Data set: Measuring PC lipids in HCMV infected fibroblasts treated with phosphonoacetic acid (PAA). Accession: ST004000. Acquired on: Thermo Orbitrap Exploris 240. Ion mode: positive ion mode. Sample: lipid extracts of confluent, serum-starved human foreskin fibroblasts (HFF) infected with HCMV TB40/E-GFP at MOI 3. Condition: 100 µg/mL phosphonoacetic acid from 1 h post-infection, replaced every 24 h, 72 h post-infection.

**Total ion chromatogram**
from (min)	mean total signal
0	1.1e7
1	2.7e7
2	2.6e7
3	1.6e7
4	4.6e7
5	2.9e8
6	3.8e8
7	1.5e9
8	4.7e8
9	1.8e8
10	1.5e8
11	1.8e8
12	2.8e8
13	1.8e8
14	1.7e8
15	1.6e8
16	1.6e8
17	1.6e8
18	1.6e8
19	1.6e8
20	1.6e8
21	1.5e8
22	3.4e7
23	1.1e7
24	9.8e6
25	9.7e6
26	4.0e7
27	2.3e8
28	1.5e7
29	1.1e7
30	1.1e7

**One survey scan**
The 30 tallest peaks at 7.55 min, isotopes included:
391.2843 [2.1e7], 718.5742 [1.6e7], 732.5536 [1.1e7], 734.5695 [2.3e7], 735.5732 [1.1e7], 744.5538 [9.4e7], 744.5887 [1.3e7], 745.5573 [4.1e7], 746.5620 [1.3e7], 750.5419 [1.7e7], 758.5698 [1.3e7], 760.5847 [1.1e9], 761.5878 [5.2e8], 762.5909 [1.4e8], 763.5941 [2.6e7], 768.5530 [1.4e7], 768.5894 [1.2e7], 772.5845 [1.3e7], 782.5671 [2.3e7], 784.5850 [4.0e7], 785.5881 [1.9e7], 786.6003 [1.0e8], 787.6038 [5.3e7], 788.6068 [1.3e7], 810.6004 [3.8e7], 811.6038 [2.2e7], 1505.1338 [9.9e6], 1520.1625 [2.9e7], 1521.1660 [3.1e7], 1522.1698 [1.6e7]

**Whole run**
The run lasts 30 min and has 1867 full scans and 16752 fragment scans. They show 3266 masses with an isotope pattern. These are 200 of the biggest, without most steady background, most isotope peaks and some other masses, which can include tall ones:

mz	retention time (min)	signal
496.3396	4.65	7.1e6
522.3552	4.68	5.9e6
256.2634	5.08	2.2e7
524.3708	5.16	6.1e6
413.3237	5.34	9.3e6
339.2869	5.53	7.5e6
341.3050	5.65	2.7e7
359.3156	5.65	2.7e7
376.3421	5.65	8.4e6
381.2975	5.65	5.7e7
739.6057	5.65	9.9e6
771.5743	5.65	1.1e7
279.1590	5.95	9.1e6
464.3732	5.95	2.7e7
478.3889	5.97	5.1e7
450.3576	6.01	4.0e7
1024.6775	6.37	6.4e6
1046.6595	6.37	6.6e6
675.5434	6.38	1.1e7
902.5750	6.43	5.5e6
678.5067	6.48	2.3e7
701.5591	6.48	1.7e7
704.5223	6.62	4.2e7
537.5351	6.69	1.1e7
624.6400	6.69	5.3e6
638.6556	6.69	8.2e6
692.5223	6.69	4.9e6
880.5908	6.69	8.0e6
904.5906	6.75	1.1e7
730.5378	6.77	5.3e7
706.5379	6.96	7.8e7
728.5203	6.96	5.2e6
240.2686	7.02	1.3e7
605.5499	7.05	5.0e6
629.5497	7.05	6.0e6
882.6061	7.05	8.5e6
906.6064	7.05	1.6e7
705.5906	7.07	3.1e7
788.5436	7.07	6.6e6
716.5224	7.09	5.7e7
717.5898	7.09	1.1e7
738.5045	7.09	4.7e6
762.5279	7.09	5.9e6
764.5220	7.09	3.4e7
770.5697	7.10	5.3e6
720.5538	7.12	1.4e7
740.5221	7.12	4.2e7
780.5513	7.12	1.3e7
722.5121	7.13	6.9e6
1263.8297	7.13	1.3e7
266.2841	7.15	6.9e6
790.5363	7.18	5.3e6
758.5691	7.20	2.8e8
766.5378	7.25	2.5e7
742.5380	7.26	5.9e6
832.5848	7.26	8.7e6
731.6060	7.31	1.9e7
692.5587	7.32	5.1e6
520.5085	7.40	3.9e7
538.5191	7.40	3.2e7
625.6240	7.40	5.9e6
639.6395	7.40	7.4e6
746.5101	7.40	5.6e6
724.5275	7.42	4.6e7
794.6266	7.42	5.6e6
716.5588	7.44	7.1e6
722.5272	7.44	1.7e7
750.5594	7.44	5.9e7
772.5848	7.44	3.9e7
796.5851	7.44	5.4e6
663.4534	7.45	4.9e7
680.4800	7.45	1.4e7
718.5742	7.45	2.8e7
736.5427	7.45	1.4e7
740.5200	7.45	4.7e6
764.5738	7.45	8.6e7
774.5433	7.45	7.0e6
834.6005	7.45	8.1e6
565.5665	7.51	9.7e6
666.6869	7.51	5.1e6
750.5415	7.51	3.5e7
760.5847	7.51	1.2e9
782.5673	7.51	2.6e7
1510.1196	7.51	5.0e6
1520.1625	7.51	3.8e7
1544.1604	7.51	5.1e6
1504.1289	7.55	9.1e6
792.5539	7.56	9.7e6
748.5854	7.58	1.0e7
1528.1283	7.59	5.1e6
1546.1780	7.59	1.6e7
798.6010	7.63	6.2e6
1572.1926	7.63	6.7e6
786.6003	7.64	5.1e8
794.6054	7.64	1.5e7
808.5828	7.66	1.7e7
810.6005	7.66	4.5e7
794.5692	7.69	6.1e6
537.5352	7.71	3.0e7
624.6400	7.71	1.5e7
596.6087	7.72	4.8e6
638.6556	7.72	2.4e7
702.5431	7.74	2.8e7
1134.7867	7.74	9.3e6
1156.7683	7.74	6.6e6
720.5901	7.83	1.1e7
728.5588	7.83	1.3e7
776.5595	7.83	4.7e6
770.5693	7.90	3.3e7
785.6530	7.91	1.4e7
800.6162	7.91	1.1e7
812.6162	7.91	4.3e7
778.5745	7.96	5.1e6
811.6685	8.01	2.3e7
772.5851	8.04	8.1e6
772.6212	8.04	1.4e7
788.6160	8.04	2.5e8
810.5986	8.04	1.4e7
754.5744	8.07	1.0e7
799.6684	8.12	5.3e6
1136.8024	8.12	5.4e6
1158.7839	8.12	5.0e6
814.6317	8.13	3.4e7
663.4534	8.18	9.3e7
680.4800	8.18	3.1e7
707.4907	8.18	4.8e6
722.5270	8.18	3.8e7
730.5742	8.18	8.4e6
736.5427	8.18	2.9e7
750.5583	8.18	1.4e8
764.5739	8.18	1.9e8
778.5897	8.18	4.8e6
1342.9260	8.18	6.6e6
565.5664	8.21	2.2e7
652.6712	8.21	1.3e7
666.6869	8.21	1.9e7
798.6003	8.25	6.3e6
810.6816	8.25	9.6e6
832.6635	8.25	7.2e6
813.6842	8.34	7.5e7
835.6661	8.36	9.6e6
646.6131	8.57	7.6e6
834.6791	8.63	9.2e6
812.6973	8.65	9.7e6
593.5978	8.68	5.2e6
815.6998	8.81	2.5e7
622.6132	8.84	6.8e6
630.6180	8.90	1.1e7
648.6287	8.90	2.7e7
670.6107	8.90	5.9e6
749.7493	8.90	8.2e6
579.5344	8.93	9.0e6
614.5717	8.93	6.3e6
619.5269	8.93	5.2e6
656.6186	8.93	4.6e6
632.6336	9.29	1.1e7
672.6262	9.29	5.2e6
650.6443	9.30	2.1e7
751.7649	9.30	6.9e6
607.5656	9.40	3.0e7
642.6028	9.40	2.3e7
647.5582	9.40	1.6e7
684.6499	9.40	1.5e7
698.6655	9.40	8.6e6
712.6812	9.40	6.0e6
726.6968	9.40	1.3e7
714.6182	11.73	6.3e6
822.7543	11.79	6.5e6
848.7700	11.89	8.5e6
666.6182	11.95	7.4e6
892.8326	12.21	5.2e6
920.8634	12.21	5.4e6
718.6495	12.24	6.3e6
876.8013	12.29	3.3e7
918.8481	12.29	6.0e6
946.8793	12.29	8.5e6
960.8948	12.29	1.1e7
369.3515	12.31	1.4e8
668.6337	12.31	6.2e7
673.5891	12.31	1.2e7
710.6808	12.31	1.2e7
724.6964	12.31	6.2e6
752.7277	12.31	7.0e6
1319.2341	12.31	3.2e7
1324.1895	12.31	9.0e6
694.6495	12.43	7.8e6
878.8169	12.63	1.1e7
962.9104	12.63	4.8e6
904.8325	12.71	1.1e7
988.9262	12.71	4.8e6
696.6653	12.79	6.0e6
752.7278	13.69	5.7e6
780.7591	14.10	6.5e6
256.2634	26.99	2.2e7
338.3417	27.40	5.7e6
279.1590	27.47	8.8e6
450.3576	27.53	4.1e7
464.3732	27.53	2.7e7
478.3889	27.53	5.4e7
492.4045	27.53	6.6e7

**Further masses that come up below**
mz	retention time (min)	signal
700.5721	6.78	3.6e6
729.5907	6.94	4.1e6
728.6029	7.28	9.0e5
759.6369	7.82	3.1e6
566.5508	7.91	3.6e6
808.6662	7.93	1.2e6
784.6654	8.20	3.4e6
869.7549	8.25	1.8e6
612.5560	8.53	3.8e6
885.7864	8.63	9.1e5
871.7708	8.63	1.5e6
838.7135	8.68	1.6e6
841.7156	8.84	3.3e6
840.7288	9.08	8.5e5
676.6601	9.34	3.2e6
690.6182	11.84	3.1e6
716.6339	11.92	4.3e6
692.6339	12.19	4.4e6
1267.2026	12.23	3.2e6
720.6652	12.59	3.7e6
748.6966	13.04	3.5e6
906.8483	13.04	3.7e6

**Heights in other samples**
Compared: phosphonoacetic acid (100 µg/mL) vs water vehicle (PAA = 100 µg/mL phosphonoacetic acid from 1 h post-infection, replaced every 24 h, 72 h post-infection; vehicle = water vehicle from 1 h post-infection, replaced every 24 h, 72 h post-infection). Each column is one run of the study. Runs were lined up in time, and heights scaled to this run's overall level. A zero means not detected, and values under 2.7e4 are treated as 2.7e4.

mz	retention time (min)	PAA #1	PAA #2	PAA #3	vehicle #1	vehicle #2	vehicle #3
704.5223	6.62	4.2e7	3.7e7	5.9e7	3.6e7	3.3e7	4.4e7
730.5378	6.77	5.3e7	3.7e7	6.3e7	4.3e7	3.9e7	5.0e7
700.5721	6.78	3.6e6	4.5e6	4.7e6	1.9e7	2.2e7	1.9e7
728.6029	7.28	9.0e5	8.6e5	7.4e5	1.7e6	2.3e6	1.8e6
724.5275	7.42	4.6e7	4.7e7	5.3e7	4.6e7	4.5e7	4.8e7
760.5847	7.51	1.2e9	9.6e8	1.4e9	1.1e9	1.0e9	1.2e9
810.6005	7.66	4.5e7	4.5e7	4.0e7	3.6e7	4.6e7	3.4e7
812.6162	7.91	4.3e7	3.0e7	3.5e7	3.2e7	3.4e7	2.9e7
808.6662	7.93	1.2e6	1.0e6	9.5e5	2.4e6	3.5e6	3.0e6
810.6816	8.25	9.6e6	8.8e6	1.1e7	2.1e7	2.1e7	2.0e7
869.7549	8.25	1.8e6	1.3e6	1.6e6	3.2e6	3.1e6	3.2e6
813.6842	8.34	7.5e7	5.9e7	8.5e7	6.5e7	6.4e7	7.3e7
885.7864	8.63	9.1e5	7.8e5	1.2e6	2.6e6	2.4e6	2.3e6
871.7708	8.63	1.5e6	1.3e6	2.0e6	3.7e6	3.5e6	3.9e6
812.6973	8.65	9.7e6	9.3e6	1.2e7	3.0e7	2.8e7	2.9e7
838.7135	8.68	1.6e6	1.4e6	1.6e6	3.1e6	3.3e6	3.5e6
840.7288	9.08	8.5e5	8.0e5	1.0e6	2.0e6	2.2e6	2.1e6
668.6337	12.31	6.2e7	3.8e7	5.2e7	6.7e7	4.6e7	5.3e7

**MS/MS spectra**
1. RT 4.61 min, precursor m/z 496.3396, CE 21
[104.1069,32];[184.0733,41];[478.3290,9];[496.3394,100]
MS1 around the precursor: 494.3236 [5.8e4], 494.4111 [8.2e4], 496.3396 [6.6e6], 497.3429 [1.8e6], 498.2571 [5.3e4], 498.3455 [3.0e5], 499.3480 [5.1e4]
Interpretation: lysophosphatidylcholine; LPC 16:0; C24H50NO7P; [M+H]+.
Assigned peaks:
  104.1069 C5H14NO+
  184.0733 C5H15NO4P+
  478.3290 C24H49NO6P+ (H2O lost)
  496.3394 precursor

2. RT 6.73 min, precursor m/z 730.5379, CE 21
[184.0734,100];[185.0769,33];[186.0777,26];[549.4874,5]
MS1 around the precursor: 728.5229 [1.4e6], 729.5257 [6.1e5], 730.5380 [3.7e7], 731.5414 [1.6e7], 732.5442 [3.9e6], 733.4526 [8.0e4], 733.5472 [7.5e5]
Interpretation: phosphatidylcholine; PC 32:2; C40H76NO8P; [M+H]+.
Assigned peaks:
  184.0734 C5H15NO4P+
  549.4874 C35H65O4+

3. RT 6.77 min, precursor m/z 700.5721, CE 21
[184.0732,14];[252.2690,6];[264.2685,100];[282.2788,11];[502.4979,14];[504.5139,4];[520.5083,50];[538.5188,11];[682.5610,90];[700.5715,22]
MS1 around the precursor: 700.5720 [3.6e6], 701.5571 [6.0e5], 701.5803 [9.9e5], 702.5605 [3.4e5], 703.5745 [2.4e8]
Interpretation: Lipid: HexCer 18:1;O2/16:0 (C40H77NO8, [M+H]+). Double-bond positions are not determined.
Assigned peaks:
  252.2690 C17H34N+
  264.2685 C18H34N+
  282.2788 C18H36NO+
  502.4979 C34H64NO+
  504.5139 C34H66NO+
  520.5083 C34H66NO2+
  538.5188 C34H68NO3+
  682.5610 C40H76NO7+ (H2O lost)
  700.5715 precursor

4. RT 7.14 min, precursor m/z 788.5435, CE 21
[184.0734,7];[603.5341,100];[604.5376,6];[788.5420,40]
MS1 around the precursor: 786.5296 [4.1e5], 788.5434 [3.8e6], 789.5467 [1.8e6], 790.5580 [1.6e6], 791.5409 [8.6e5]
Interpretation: Lipid: PS 36:2 (C42H78NO10P, [M+H]+). Sum composition; the individual chains are not resolved.
Assigned peaks:
  603.5341 C39H71O4+
  788.5420 precursor

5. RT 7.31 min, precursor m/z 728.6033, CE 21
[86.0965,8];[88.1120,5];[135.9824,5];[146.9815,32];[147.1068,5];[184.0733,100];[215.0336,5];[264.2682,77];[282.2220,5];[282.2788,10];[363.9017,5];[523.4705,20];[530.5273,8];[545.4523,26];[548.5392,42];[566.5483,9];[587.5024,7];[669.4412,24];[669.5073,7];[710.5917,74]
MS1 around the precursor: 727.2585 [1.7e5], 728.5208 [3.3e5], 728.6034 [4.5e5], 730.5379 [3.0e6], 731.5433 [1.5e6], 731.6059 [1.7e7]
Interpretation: [M+H]+ of HexCer 18:1;O2/18:0, C42H81NO8 (rule-based lipid annotation). Double-bond positions are not determined.
Assigned peaks:
  88.1120 C5H14N+
  264.2682 C18H34N+
  282.2220 C20H28N+
  282.2788 C18H36NO+
  523.4705 C33H63O4+
  548.5392 C36H70NO2+
  710.5917 C42H80NO7+ (H2O lost)

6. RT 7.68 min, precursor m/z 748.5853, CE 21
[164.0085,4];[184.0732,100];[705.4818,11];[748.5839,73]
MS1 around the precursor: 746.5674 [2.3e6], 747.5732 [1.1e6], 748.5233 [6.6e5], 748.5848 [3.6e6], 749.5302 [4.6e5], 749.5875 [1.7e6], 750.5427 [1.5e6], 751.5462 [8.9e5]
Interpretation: Level 3: PC 33:0 | C41H82NO8P | [M+H]+. Only the total of carbons and double bonds is known.
Assigned peaks:
  184.0732 C5H15NO4P+
  748.5839 precursor

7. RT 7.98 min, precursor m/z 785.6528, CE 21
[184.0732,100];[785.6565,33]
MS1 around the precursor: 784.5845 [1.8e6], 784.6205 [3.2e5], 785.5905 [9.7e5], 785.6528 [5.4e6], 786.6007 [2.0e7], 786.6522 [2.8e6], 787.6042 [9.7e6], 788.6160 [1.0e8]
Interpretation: [M+H]+ of SM 40:2;O2, C45H89N2O6P. (p = 0.91).
Assigned peaks:
  184.0732 C5H15NO4P+
  785.6565 precursor

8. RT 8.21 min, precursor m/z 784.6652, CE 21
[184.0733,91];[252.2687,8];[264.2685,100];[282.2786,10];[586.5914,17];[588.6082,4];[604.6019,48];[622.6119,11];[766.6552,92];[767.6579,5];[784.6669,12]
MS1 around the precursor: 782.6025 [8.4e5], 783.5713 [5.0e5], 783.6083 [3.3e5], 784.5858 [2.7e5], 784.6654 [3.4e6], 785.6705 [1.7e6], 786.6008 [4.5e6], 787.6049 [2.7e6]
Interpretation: The fragments point to hexosylceramide: HexCer 18:1;O2/22:0, C46H89NO8, [M+H]+. Double-bond positions are not determined.
Assigned peaks:
  252.2687 C17H34N+
  264.2685 C18H34N+
  282.2786 C18H36NO+
  586.5914 C40H76NO+
  588.6082 C40H78NO+
  604.6019 C40H78NO2+
  622.6119 C40H80NO3+
  766.6552 C46H88NO7+ (H2O lost)
  784.6669 precursor

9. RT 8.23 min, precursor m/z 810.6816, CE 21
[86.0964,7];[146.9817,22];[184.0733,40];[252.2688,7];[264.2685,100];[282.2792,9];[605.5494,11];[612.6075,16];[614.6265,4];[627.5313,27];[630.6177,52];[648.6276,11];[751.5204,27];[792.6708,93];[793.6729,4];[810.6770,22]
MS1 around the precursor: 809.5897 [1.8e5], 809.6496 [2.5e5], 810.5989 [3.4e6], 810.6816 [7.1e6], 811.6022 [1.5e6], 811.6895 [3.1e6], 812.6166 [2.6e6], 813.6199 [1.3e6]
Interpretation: HexCer 18:1;O2/24:1, C48H91NO8, [M+H]+; hexosylceramide by its class-specific fragments.
Assigned peaks:
  252.2688 C17H34N+
  264.2685 C18H34N+
  282.2792 C18H36NO+
  605.5494 C39H73O4+
  612.6075 C42H78NO+
  630.6177 C42H80NO2+
  648.6276 C42H82NO3+
  792.6708 C48H90NO7+ (H2O lost)
  810.6770 precursor

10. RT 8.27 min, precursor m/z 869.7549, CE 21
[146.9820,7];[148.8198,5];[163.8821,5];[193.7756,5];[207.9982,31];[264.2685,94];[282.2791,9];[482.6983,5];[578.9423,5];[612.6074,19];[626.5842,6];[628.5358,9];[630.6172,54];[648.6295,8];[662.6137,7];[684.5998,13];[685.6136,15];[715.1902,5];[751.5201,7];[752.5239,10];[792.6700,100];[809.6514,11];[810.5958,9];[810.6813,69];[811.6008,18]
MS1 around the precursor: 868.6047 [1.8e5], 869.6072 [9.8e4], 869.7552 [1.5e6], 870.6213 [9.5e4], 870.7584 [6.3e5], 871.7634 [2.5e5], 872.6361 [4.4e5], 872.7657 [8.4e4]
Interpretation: Probably HexCer 45:2;O2, C51H97NO8, as [M+NH4]+. (p = 0.74).
Assigned peaks:
  264.2685 C18H34N+
  282.2791 C18H36NO+
  630.6172 C42H80NO2+
  648.6295 C42H82NO3+
  792.6700 C48H90NO7+
  810.6813 C48H92NO8+ (C3H9N lost)

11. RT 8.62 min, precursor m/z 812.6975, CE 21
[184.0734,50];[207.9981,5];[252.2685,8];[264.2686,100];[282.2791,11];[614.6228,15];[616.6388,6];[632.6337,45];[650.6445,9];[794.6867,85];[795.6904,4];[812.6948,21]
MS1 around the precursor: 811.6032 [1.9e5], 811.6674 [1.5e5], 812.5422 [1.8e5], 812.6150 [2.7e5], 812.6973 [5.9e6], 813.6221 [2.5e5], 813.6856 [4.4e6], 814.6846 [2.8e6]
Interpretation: hexosylceramide; HexCer 18:1;O2/24:0; C48H93NO8; [M+H]+. Double-bond positions are not determined.
Assigned peaks:
  252.2685 C17H34N+
  264.2686 C18H34N+
  282.2791 C18H36NO+
  614.6228 C42H80NO+
  616.6388 C42H82NO+
  632.6337 C42H82NO2+
  650.6445 C42H84NO3+
  794.6867 C48H92NO7+ (H2O lost)
  812.6948 precursor

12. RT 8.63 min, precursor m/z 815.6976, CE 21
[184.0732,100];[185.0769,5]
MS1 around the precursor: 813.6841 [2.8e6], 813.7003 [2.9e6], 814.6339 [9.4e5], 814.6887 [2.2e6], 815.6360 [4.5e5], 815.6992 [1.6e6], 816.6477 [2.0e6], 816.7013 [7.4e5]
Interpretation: [M+H]+ of SM 42:1;O2, C47H95N2O6P (rule-based lipid annotation). Sum composition; the individual chains are not resolved.
Assigned peaks:
  184.0732 C5H15NO4P+

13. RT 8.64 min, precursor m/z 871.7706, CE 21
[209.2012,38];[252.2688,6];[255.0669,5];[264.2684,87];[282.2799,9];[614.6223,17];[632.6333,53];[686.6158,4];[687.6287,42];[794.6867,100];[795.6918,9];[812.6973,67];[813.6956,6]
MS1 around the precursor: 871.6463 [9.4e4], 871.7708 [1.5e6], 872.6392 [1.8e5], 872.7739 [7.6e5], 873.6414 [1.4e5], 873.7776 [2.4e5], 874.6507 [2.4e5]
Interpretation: [M+NH4]+ of HexCer 45:1;O2, C51H99NO8. (p = 0.94).
Assigned peaks:
  209.2012 C13H25N2+
  252.2688 C17H34N+
  264.2684 C18H34N+
  282.2799 C18H36NO+
  632.6333 C42H82NO2+
  794.6867 C48H92NO7+
  812.6973 C48H94NO8+ (C3H9N lost)

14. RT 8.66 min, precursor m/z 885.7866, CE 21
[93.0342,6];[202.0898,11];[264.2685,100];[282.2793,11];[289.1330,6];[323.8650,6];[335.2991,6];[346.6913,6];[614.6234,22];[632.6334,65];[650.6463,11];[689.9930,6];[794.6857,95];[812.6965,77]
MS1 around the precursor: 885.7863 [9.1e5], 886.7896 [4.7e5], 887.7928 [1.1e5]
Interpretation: Probably HexCer 46:1;O2, C52H101NO8, as [M+NH4]+. (p = 0.90).
Assigned peaks:
  93.0342 C6H5O+
  264.2685 C18H34N+
  282.2793 C18H36NO+
  632.6334 C42H82NO2+
  650.6463 C42H84NO3+
  812.6965 C48H94NO8+ (C4H11N lost)

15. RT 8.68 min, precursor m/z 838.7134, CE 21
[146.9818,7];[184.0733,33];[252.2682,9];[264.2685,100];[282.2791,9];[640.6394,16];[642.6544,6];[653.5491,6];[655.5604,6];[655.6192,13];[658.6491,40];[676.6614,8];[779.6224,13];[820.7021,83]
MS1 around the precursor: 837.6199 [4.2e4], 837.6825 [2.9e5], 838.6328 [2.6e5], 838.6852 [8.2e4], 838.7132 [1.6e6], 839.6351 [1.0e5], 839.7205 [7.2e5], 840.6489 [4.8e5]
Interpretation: hexosylceramide; HexCer 18:1;O2/26:1; C50H95NO8; [M+H]+. Double-bond positions are not determined.
Assigned peaks:
  252.2682 C17H34N+
  264.2685 C18H34N+
  282.2791 C18H36NO+
  640.6394 C44H82NO+
  642.6544 C44H84NO+
  658.6491 C44H84NO2+
  676.6614 C44H86NO3+
  820.7021 C50H94NO7+ (H2O lost)

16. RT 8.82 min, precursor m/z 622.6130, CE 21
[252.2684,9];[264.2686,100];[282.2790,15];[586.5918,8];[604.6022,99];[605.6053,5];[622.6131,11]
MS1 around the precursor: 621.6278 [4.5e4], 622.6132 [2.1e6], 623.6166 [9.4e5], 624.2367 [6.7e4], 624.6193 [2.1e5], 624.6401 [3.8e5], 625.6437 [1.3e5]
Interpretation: The fragments point to ceramide: Cer 18:1;O2/22:0, C40H79NO3, [M+H]+.
Assigned peaks:
  252.2684 C17H34N+
  264.2686 C18H34N+
  282.2790 C18H36NO+
  586.5918 C40H76NO+ (2 H2O lost)
  604.6022 C40H78NO2+ (H2O lost)
  622.6131 precursor

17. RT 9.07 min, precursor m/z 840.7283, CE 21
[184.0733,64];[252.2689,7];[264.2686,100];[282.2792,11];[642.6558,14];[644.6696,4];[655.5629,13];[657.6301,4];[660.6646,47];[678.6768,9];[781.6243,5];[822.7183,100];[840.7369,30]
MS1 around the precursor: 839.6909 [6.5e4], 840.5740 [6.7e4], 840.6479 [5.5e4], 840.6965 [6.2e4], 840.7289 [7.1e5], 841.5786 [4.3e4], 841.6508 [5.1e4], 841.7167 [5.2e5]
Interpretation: Lipid: HexCer 18:1;O2/26:0 (C50H97NO8, [M+H]+). Double-bond positions are not determined.
Assigned peaks:
  252.2689 C17H34N+
  264.2686 C18H34N+
  282.2792 C18H36NO+
  642.6558 C44H84NO+
  644.6696 C44H86NO+
  660.6646 C44H86NO2+
  678.6768 C44H88NO3+
  822.7183 C50H96NO7+ (H2O lost)
  840.7369 precursor

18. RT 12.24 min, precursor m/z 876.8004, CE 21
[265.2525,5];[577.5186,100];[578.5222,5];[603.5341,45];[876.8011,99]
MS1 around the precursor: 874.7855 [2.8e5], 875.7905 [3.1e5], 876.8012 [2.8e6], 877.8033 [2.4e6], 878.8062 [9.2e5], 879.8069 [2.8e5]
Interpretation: [M+NH4]+ of TG 52:2, C55H102O6 (rule-based lipid annotation).
Assigned peaks:
  265.2525 C18H33O+
  577.5186 C37H69O4+
  603.5341 C39H71O4+
  876.8011 precursor

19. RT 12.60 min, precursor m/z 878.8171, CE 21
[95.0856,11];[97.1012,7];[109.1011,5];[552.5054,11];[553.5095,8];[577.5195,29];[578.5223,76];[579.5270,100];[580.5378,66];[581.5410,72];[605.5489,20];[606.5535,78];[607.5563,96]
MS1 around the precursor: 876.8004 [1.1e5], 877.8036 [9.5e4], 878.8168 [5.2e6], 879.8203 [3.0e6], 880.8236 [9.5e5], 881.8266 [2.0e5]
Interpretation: Lipid: TG 52:1 (C55H104O6, [M+NH4]+). Only the total of carbons and double bonds is known.
Assigned peaks:
  95.0856 C7H11+
  97.1012 C7H13+
  109.1011 C8H13+
  577.5195 C37H69O4+
  605.5489 C39H73O4+

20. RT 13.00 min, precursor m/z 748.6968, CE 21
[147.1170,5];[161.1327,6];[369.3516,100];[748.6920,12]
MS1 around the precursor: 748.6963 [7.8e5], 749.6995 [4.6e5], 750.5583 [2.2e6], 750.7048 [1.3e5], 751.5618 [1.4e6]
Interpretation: Fragments are those of a cholesteryl ester. Mass fits CE 24:3, C51H86O2, as [M+NH4]+. Double-bond position and branching are not determined.
Assigned peaks:
  147.1170 C11H15+
  161.1327 C12H17+
  369.3516 C27H45+
  748.6920 precursor

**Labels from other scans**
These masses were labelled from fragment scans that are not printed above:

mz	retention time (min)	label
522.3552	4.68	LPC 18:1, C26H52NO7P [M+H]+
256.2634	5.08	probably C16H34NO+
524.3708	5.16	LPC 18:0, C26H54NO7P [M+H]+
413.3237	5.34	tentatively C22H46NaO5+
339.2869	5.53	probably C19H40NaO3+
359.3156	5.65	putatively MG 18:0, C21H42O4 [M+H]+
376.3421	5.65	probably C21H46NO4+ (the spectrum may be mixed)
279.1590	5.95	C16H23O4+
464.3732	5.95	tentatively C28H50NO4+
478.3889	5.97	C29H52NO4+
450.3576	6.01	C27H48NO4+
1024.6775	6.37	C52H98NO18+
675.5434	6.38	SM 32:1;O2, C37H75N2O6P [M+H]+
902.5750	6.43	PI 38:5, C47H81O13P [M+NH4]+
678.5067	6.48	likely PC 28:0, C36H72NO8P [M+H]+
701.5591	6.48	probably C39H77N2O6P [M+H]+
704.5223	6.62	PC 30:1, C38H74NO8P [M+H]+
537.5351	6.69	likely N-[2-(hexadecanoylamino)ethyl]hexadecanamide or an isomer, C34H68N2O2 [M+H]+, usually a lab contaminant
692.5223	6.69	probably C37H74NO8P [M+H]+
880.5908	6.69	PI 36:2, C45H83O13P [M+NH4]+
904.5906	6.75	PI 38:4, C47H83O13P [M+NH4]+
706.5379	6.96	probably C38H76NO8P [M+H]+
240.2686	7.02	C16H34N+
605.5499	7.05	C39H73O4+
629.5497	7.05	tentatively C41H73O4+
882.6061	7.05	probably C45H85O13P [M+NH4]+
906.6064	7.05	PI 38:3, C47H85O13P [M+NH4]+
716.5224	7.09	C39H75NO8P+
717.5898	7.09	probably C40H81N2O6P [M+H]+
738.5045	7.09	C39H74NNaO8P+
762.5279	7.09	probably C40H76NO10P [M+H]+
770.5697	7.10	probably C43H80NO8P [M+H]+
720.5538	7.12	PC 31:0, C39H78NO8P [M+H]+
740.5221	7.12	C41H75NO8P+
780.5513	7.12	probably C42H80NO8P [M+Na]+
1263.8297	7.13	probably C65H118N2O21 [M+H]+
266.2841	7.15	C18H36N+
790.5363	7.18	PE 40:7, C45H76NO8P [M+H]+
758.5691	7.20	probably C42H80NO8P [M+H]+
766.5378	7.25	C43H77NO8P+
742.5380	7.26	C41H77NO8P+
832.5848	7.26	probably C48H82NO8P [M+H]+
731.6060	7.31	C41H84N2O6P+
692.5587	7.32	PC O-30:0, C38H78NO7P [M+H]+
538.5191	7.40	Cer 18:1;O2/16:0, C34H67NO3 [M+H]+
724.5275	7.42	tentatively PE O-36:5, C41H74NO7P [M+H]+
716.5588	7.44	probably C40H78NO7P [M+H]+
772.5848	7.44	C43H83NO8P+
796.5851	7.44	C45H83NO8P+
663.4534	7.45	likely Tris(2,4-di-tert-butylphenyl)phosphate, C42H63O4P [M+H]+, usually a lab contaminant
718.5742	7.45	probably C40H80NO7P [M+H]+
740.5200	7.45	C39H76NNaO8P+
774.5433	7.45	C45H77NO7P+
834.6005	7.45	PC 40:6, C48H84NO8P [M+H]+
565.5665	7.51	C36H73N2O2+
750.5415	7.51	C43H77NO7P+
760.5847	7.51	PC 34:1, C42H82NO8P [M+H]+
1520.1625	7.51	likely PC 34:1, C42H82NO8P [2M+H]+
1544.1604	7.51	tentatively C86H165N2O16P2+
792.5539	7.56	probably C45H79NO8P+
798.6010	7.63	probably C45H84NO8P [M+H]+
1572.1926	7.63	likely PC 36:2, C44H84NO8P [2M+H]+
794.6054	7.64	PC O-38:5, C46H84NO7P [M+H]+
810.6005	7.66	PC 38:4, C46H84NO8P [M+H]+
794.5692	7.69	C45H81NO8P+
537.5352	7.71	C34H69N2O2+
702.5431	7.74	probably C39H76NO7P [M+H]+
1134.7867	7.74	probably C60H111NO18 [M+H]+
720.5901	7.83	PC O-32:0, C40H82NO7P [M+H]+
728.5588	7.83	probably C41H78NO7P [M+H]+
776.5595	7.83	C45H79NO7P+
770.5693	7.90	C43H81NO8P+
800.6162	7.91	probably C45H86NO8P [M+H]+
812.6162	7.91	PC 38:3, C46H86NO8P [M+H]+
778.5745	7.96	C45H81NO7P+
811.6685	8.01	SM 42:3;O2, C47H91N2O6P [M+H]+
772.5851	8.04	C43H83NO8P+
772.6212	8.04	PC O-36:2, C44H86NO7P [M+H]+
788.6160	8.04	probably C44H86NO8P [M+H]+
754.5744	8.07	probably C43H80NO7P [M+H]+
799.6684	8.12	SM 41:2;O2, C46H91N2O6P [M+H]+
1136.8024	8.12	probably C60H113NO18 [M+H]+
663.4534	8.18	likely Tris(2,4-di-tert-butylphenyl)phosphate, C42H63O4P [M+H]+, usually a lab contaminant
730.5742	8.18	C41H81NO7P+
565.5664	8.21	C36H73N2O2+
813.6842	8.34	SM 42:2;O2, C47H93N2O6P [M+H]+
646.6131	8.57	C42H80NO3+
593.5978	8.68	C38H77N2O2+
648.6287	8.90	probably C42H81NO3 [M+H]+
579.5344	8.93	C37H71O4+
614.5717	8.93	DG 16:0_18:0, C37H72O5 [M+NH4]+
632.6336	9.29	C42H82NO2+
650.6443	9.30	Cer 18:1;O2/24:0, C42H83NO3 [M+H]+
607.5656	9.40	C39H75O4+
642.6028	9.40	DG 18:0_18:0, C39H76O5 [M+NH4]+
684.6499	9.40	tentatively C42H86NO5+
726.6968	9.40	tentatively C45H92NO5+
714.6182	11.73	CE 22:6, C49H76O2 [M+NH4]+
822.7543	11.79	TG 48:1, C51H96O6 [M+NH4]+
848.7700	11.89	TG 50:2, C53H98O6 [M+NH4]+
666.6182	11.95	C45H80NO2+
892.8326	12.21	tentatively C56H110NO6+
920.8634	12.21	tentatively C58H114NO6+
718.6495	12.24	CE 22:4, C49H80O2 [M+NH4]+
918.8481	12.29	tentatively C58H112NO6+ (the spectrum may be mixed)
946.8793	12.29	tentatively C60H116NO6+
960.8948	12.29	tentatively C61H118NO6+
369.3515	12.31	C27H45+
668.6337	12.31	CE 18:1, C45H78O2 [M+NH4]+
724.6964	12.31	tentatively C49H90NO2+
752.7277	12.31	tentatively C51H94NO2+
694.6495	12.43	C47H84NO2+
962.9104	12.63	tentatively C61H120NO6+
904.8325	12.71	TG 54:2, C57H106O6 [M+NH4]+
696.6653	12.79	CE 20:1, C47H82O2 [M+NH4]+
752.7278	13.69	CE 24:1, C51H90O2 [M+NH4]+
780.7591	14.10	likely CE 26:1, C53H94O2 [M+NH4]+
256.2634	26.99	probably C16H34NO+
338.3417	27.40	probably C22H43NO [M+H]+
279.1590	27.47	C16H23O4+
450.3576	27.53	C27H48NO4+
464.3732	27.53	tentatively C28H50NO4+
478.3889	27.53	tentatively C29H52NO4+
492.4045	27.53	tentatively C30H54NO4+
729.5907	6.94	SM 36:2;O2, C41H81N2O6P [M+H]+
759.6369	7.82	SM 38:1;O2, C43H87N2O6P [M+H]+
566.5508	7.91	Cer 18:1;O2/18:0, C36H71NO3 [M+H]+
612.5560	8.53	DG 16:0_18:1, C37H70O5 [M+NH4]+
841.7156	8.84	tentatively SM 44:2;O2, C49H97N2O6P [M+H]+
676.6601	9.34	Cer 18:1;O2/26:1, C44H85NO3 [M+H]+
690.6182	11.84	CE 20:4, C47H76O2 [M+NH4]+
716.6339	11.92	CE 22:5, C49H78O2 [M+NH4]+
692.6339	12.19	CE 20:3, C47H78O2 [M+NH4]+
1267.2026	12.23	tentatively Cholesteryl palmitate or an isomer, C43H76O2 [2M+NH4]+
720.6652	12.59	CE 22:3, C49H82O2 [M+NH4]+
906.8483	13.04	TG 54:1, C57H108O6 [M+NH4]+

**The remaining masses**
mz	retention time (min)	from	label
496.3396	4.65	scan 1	LPC 16:0, C24H50NO7P [M+H]+
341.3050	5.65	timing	probably [M+H-H2O]+ of the molecule that gives 359.3156 (putatively MG 18:0)
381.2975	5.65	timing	probably [M+Na]+ of the molecule that gives 359.3156 (putatively MG 18:0)
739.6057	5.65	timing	probably [2M+Na]+ of the molecule that gives 359.3156 (putatively MG 18:0)
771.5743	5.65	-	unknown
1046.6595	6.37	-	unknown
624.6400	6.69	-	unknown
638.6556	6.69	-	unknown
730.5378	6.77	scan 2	PC 32:2, C40H76NO8P [M+H]+
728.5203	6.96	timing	probably [M+Na]+ of the molecule that gives 706.5379 (C38H76NO8P)
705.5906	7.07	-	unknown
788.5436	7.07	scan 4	PS 36:2, C42H78NO10P [M+H]+
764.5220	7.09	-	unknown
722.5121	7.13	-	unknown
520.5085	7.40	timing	probably [M+H-H2O]+ of the molecule that gives 538.5191 (Cer 18:1;O2/16:0)
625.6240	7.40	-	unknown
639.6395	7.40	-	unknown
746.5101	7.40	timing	probably [M+Na]+ of the molecule that gives 724.5275 (tentatively PE O-36:5)
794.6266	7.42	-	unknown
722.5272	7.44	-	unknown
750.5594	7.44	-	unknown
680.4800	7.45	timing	probably [M+NH4]+ of the molecule that gives 663.4534 (likely Tris(2,4-di-tert-butylphenyl)phosphate), usually a lab contaminant
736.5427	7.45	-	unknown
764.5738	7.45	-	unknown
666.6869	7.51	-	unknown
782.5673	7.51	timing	probably [M+Na]+ of the molecule that gives 760.5847 (PC 34:1)
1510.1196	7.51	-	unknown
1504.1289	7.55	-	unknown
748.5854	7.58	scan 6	PC 33:0, C41H82NO8P [M+H]+
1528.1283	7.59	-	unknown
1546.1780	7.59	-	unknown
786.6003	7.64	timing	probably [M+H]+ of the molecule that gives 1572.1926 (likely PC 36:2)
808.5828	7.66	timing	probably [M+Na]+ of the molecule that gives 1572.1926 (likely PC 36:2)
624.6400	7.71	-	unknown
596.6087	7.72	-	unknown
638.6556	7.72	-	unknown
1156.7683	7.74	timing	probably [M+Na]+ of the molecule that gives 1134.7867 (C60H111NO18)
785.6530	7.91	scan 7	SM 40:2;O2, C45H89N2O6P [M+H]+
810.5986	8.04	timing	probably [M+Na]+ of the molecule that gives 788.6160 (C44H86NO8P)
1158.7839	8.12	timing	probably [M+Na]+ of the molecule that gives 1136.8024 (C60H113NO18)
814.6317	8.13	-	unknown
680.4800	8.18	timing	probably [M+NH4]+ of the molecule that gives 663.4534 (likely Tris(2,4-di-tert-butylphenyl)phosphate), usually a lab contaminant
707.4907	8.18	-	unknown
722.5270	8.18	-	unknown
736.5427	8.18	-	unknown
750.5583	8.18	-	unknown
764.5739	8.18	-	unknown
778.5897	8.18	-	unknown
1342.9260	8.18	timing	probably [2M+NH4]+ of the molecule that gives 663.4534 (likely Tris(2,4-di-tert-butylphenyl)phosphate), usually a lab contaminant
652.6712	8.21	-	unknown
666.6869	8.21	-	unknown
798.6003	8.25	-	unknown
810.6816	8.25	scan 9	HexCer 18:1;O2/24:1, C48H91NO8 [M+H]+
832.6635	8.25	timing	probably [M+Na]+ of the molecule that gives 810.6816 (HexCer 18:1;O2/24:1)
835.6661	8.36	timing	probably [M+Na]+ of the molecule that gives 813.6842 (SM 42:2;O2)
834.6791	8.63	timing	probably [M+Na]+ of the molecule that gives 812.6973 (HexCer 18:1;O2/24:0)
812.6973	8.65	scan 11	HexCer 18:1;O2/24:0, C48H93NO8 [M+H]+
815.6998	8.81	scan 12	SM 42:1;O2, C47H95N2O6P [M+H]+
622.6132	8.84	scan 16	Cer 18:1;O2/22:0, C40H79NO3 [M+H]+
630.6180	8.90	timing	probably [M+H-H2O]+ of the molecule that gives 648.6287 (C42H81NO3)
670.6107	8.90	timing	probably [M+Na]+ of the molecule that gives 648.6287 (C42H81NO3)
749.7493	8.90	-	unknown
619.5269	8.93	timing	probably [M+Na]+ of the molecule that gives 614.5717 (DG 16:0_18:0)
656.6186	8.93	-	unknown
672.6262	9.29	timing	probably [M+Na]+ of the molecule that gives 650.6443 (Cer 18:1;O2/24:0)
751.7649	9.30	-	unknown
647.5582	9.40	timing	probably [M+Na]+ of the molecule that gives 642.6028 (DG 18:0_18:0)
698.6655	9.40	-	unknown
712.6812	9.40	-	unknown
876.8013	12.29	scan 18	TG 52:2, C55H102O6 [M+NH4]+
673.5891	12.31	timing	probably [M+Na]+ of the molecule that gives 668.6337 (CE 18:1)
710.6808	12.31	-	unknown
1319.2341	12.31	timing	probably [2M+NH4]+ of the molecule that gives 668.6337 (CE 18:1)
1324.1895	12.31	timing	probably [2M+Na]+ of the molecule that gives 668.6337 (CE 18:1)
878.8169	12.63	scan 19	TG 52:1, C55H104O6 [M+NH4]+
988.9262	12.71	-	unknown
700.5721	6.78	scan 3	HexCer 18:1;O2/16:0, C40H77NO8 [M+H]+
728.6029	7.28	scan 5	HexCer 18:1;O2/18:0, C42H81NO8 [M+H]+
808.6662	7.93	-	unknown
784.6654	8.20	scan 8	HexCer 18:1;O2/22:0, C46H89NO8 [M+H]+
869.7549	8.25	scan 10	likely HexCer 45:2;O2, C51H97NO8 [M+NH4]+
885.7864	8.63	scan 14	likely HexCer 46:1;O2, C52H101NO8 [M+NH4]+
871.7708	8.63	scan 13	HexCer 45:1;O2, C51H99NO8 [M+NH4]+
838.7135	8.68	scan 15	HexCer 18:1;O2/26:1, C50H95NO8 [M+H]+
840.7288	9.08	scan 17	HexCer 18:1;O2/26:0, C50H97NO8 [M+H]+
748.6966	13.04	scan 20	CE 24:3, C51H86O2 [M+NH4]+

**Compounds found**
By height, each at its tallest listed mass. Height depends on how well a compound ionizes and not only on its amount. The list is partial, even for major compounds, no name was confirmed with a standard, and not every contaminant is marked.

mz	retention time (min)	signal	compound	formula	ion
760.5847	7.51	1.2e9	PC 34:1	C42H82NO8P	[M+H]+
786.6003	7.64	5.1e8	likely PC 36:2	C44H84NO8P	probably [M+H]+
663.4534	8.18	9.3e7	likely Tris(2,4-di-tert-butylphenyl)phosphate, usually a lab contaminant	C42H63O4P	[M+H]+
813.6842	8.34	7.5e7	SM 42:2;O2	C47H93N2O6P	[M+H]+
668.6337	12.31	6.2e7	CE 18:1	C45H78O2	[M+NH4]+
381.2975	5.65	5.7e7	putatively MG 18:0	C21H42O4	probably [M+Na]+
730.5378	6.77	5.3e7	PC 32:2	C40H76NO8P	[M+H]+
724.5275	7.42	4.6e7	tentatively PE O-36:5	C41H74NO7P	[M+H]+
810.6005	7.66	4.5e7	PC 38:4	C46H84NO8P	[M+H]+
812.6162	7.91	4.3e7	PC 38:3	C46H86NO8P	[M+H]+
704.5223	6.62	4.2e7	PC 30:1	C38H74NO8P	[M+H]+
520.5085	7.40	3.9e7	Cer 18:1;O2/16:0	C34H67NO3	probably [M+H-H2O]+
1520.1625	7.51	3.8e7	likely PC 34:1	C42H82NO8P	[2M+H]+
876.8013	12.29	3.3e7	TG 52:2	C55H102O6	[M+NH4]+
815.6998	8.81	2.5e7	SM 42:1;O2	C47H95N2O6P	[M+H]+
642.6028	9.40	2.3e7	DG 18:0_18:0	C39H76O5	[M+NH4]+
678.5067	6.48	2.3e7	likely PC 28:0	C36H72NO8P	[M+H]+
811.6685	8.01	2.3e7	SM 42:3;O2	C47H91N2O6P	[M+H]+
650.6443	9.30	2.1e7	Cer 18:1;O2/24:0	C42H83NO3	[M+H]+
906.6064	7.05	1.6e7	PI 38:3	C47H85O13P	[M+NH4]+
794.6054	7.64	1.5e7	PC O-38:5	C46H84NO7P	[M+H]+
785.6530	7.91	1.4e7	SM 40:2;O2	C45H89N2O6P	[M+H]+
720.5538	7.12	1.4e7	PC 31:0	C39H78NO8P	[M+H]+
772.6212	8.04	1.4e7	PC O-36:2	C44H86NO7P	[M+H]+
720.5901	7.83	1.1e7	PC O-32:0	C40H82NO7P	[M+H]+
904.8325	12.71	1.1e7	TG 54:2	C57H106O6	[M+NH4]+
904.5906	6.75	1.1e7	PI 38:4	C47H83O13P	[M+NH4]+
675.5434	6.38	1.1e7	SM 32:1;O2	C37H75N2O6P	[M+H]+
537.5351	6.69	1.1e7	likely N-[2-(hexadecanoylamino)ethyl]hexadecanamide or an isomer, usually a lab contaminant	C34H68N2O2	[M+H]+
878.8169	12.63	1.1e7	TG 52:1	C55H104O6	[M+NH4]+
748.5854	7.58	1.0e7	PC 33:0	C41H82NO8P	[M+H]+
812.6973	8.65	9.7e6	HexCer 18:1;O2/24:0	C48H93NO8	[M+H]+
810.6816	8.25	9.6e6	HexCer 18:1;O2/24:1	C48H91NO8	[M+H]+
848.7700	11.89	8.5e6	TG 50:2	C53H98O6	[M+NH4]+
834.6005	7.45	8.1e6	PC 40:6	C48H84NO8P	[M+H]+
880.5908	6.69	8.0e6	PI 36:2	C45H83O13P	[M+NH4]+
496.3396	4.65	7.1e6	LPC 16:0	C24H50NO7P	[M+H]+
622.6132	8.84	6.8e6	Cer 18:1;O2/22:0	C40H79NO3	[M+H]+
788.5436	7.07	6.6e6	PS 36:2	C42H78NO10P	[M+H]+
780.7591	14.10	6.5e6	likely CE 26:1	C53H94O2	[M+NH4]+
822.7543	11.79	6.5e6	TG 48:1	C51H96O6	[M+NH4]+
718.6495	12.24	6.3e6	CE 22:4	C49H80O2	[M+NH4]+
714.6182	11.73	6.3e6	CE 22:6	C49H76O2	[M+NH4]+
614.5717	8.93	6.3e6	DG 16:0_18:0	C37H72O5	[M+NH4]+
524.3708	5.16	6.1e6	LPC 18:0	C26H54NO7P	[M+H]+
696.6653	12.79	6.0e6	CE 20:1	C47H82O2	[M+NH4]+
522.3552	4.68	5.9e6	LPC 18:1	C26H52NO7P	[M+H]+
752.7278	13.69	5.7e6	CE 24:1	C51H90O2	[M+NH4]+
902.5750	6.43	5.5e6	PI 38:5	C47H81O13P	[M+NH4]+
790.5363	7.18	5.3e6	PE 40:7	C45H76NO8P	[M+H]+
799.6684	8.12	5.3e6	SM 41:2;O2	C46H91N2O6P	[M+H]+
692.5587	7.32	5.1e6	PC O-30:0	C38H78NO7P	[M+H]+
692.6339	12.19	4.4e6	CE 20:3	C47H78O2	[M+NH4]+
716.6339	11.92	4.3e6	CE 22:5	C49H78O2	[M+NH4]+
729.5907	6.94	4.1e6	SM 36:2;O2	C41H81N2O6P	[M+H]+
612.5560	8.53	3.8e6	DG 16:0_18:1	C37H70O5	[M+NH4]+
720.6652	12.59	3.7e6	CE 22:3	C49H82O2	[M+NH4]+
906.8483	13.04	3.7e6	TG 54:1	C57H108O6	[M+NH4]+
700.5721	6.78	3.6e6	HexCer 18:1;O2/16:0	C40H77NO8	[M+H]+
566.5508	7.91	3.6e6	Cer 18:1;O2/18:0	C36H71NO3	[M+H]+
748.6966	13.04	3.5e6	CE 24:3	C51H86O2	[M+NH4]+
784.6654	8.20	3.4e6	HexCer 18:1;O2/22:0	C46H89NO8	[M+H]+
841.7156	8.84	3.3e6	tentatively SM 44:2;O2	C49H97N2O6P	[M+H]+
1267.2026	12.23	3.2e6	tentatively Cholesteryl palmitate or an isomer	C43H76O2	[2M+NH4]+
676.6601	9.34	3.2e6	Cer 18:1;O2/26:1	C44H85NO3	[M+H]+
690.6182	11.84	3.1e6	CE 20:4	C47H76O2	[M+NH4]+
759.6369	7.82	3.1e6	SM 38:1;O2	C43H87N2O6P	[M+H]+

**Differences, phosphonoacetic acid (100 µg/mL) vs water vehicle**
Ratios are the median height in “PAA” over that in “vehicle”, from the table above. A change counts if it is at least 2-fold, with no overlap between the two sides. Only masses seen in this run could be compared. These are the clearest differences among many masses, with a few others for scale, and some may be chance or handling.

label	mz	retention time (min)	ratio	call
PC 38:4, C46H84NO8P [M+H]+	810.6005	7.66	1.2	no clear difference
PC 32:2, C40H76NO8P [M+H]+	730.5378	6.77	1.2	no clear difference
PC 30:1, C38H74NO8P [M+H]+	704.5223	6.62	1.2	no clear difference
SM 42:2;O2, C47H93N2O6P [M+H]+	813.6842	8.34	1.2	no clear difference
PC 38:3, C46H86NO8P [M+H]+	812.6162	7.91	1.1	no clear difference
PC 34:1, C42H82NO8P [M+H]+	760.5847	7.51	1.1	no clear difference
tentatively PE O-36:5, C41H74NO7P [M+H]+	724.5275	7.42	1	no clear difference
CE 18:1, C45H78O2 [M+NH4]+	668.6337	12.31	0.98	no clear difference
likely HexCer 45:2;O2, C51H97NO8 [M+NH4]+	869.7549	8.25	0.5	down in PAA
HexCer 18:1;O2/26:1, C50H95NO8 [M+H]+	838.7135	8.68	0.48	down in PAA
HexCer 18:1;O2/18:0, C42H81NO8 [M+H]+	728.6029	7.28	0.48	down in PAA
HexCer 18:1;O2/24:1, C48H91NO8 [M+H]+	810.6816	8.25	0.46	down in PAA
HexCer 45:1;O2, C51H99NO8 [M+NH4]+	871.7708	8.63	0.41	down in PAA
HexCer 18:1;O2/26:0, C50H97NO8 [M+H]+	840.7288	9.08	0.4	down in PAA
likely HexCer 46:1;O2, C52H101NO8 [M+NH4]+	885.7864	8.63	0.38	down in PAA
HexCer 18:1;O2/24:0, C48H93NO8 [M+H]+	812.6973	8.65	0.33	down in PAA
unknown	808.6662	7.93	0.33	down in PAA
HexCer 18:1;O2/16:0, C40H77NO8 [M+H]+	700.5721	6.78	0.24	down in PAA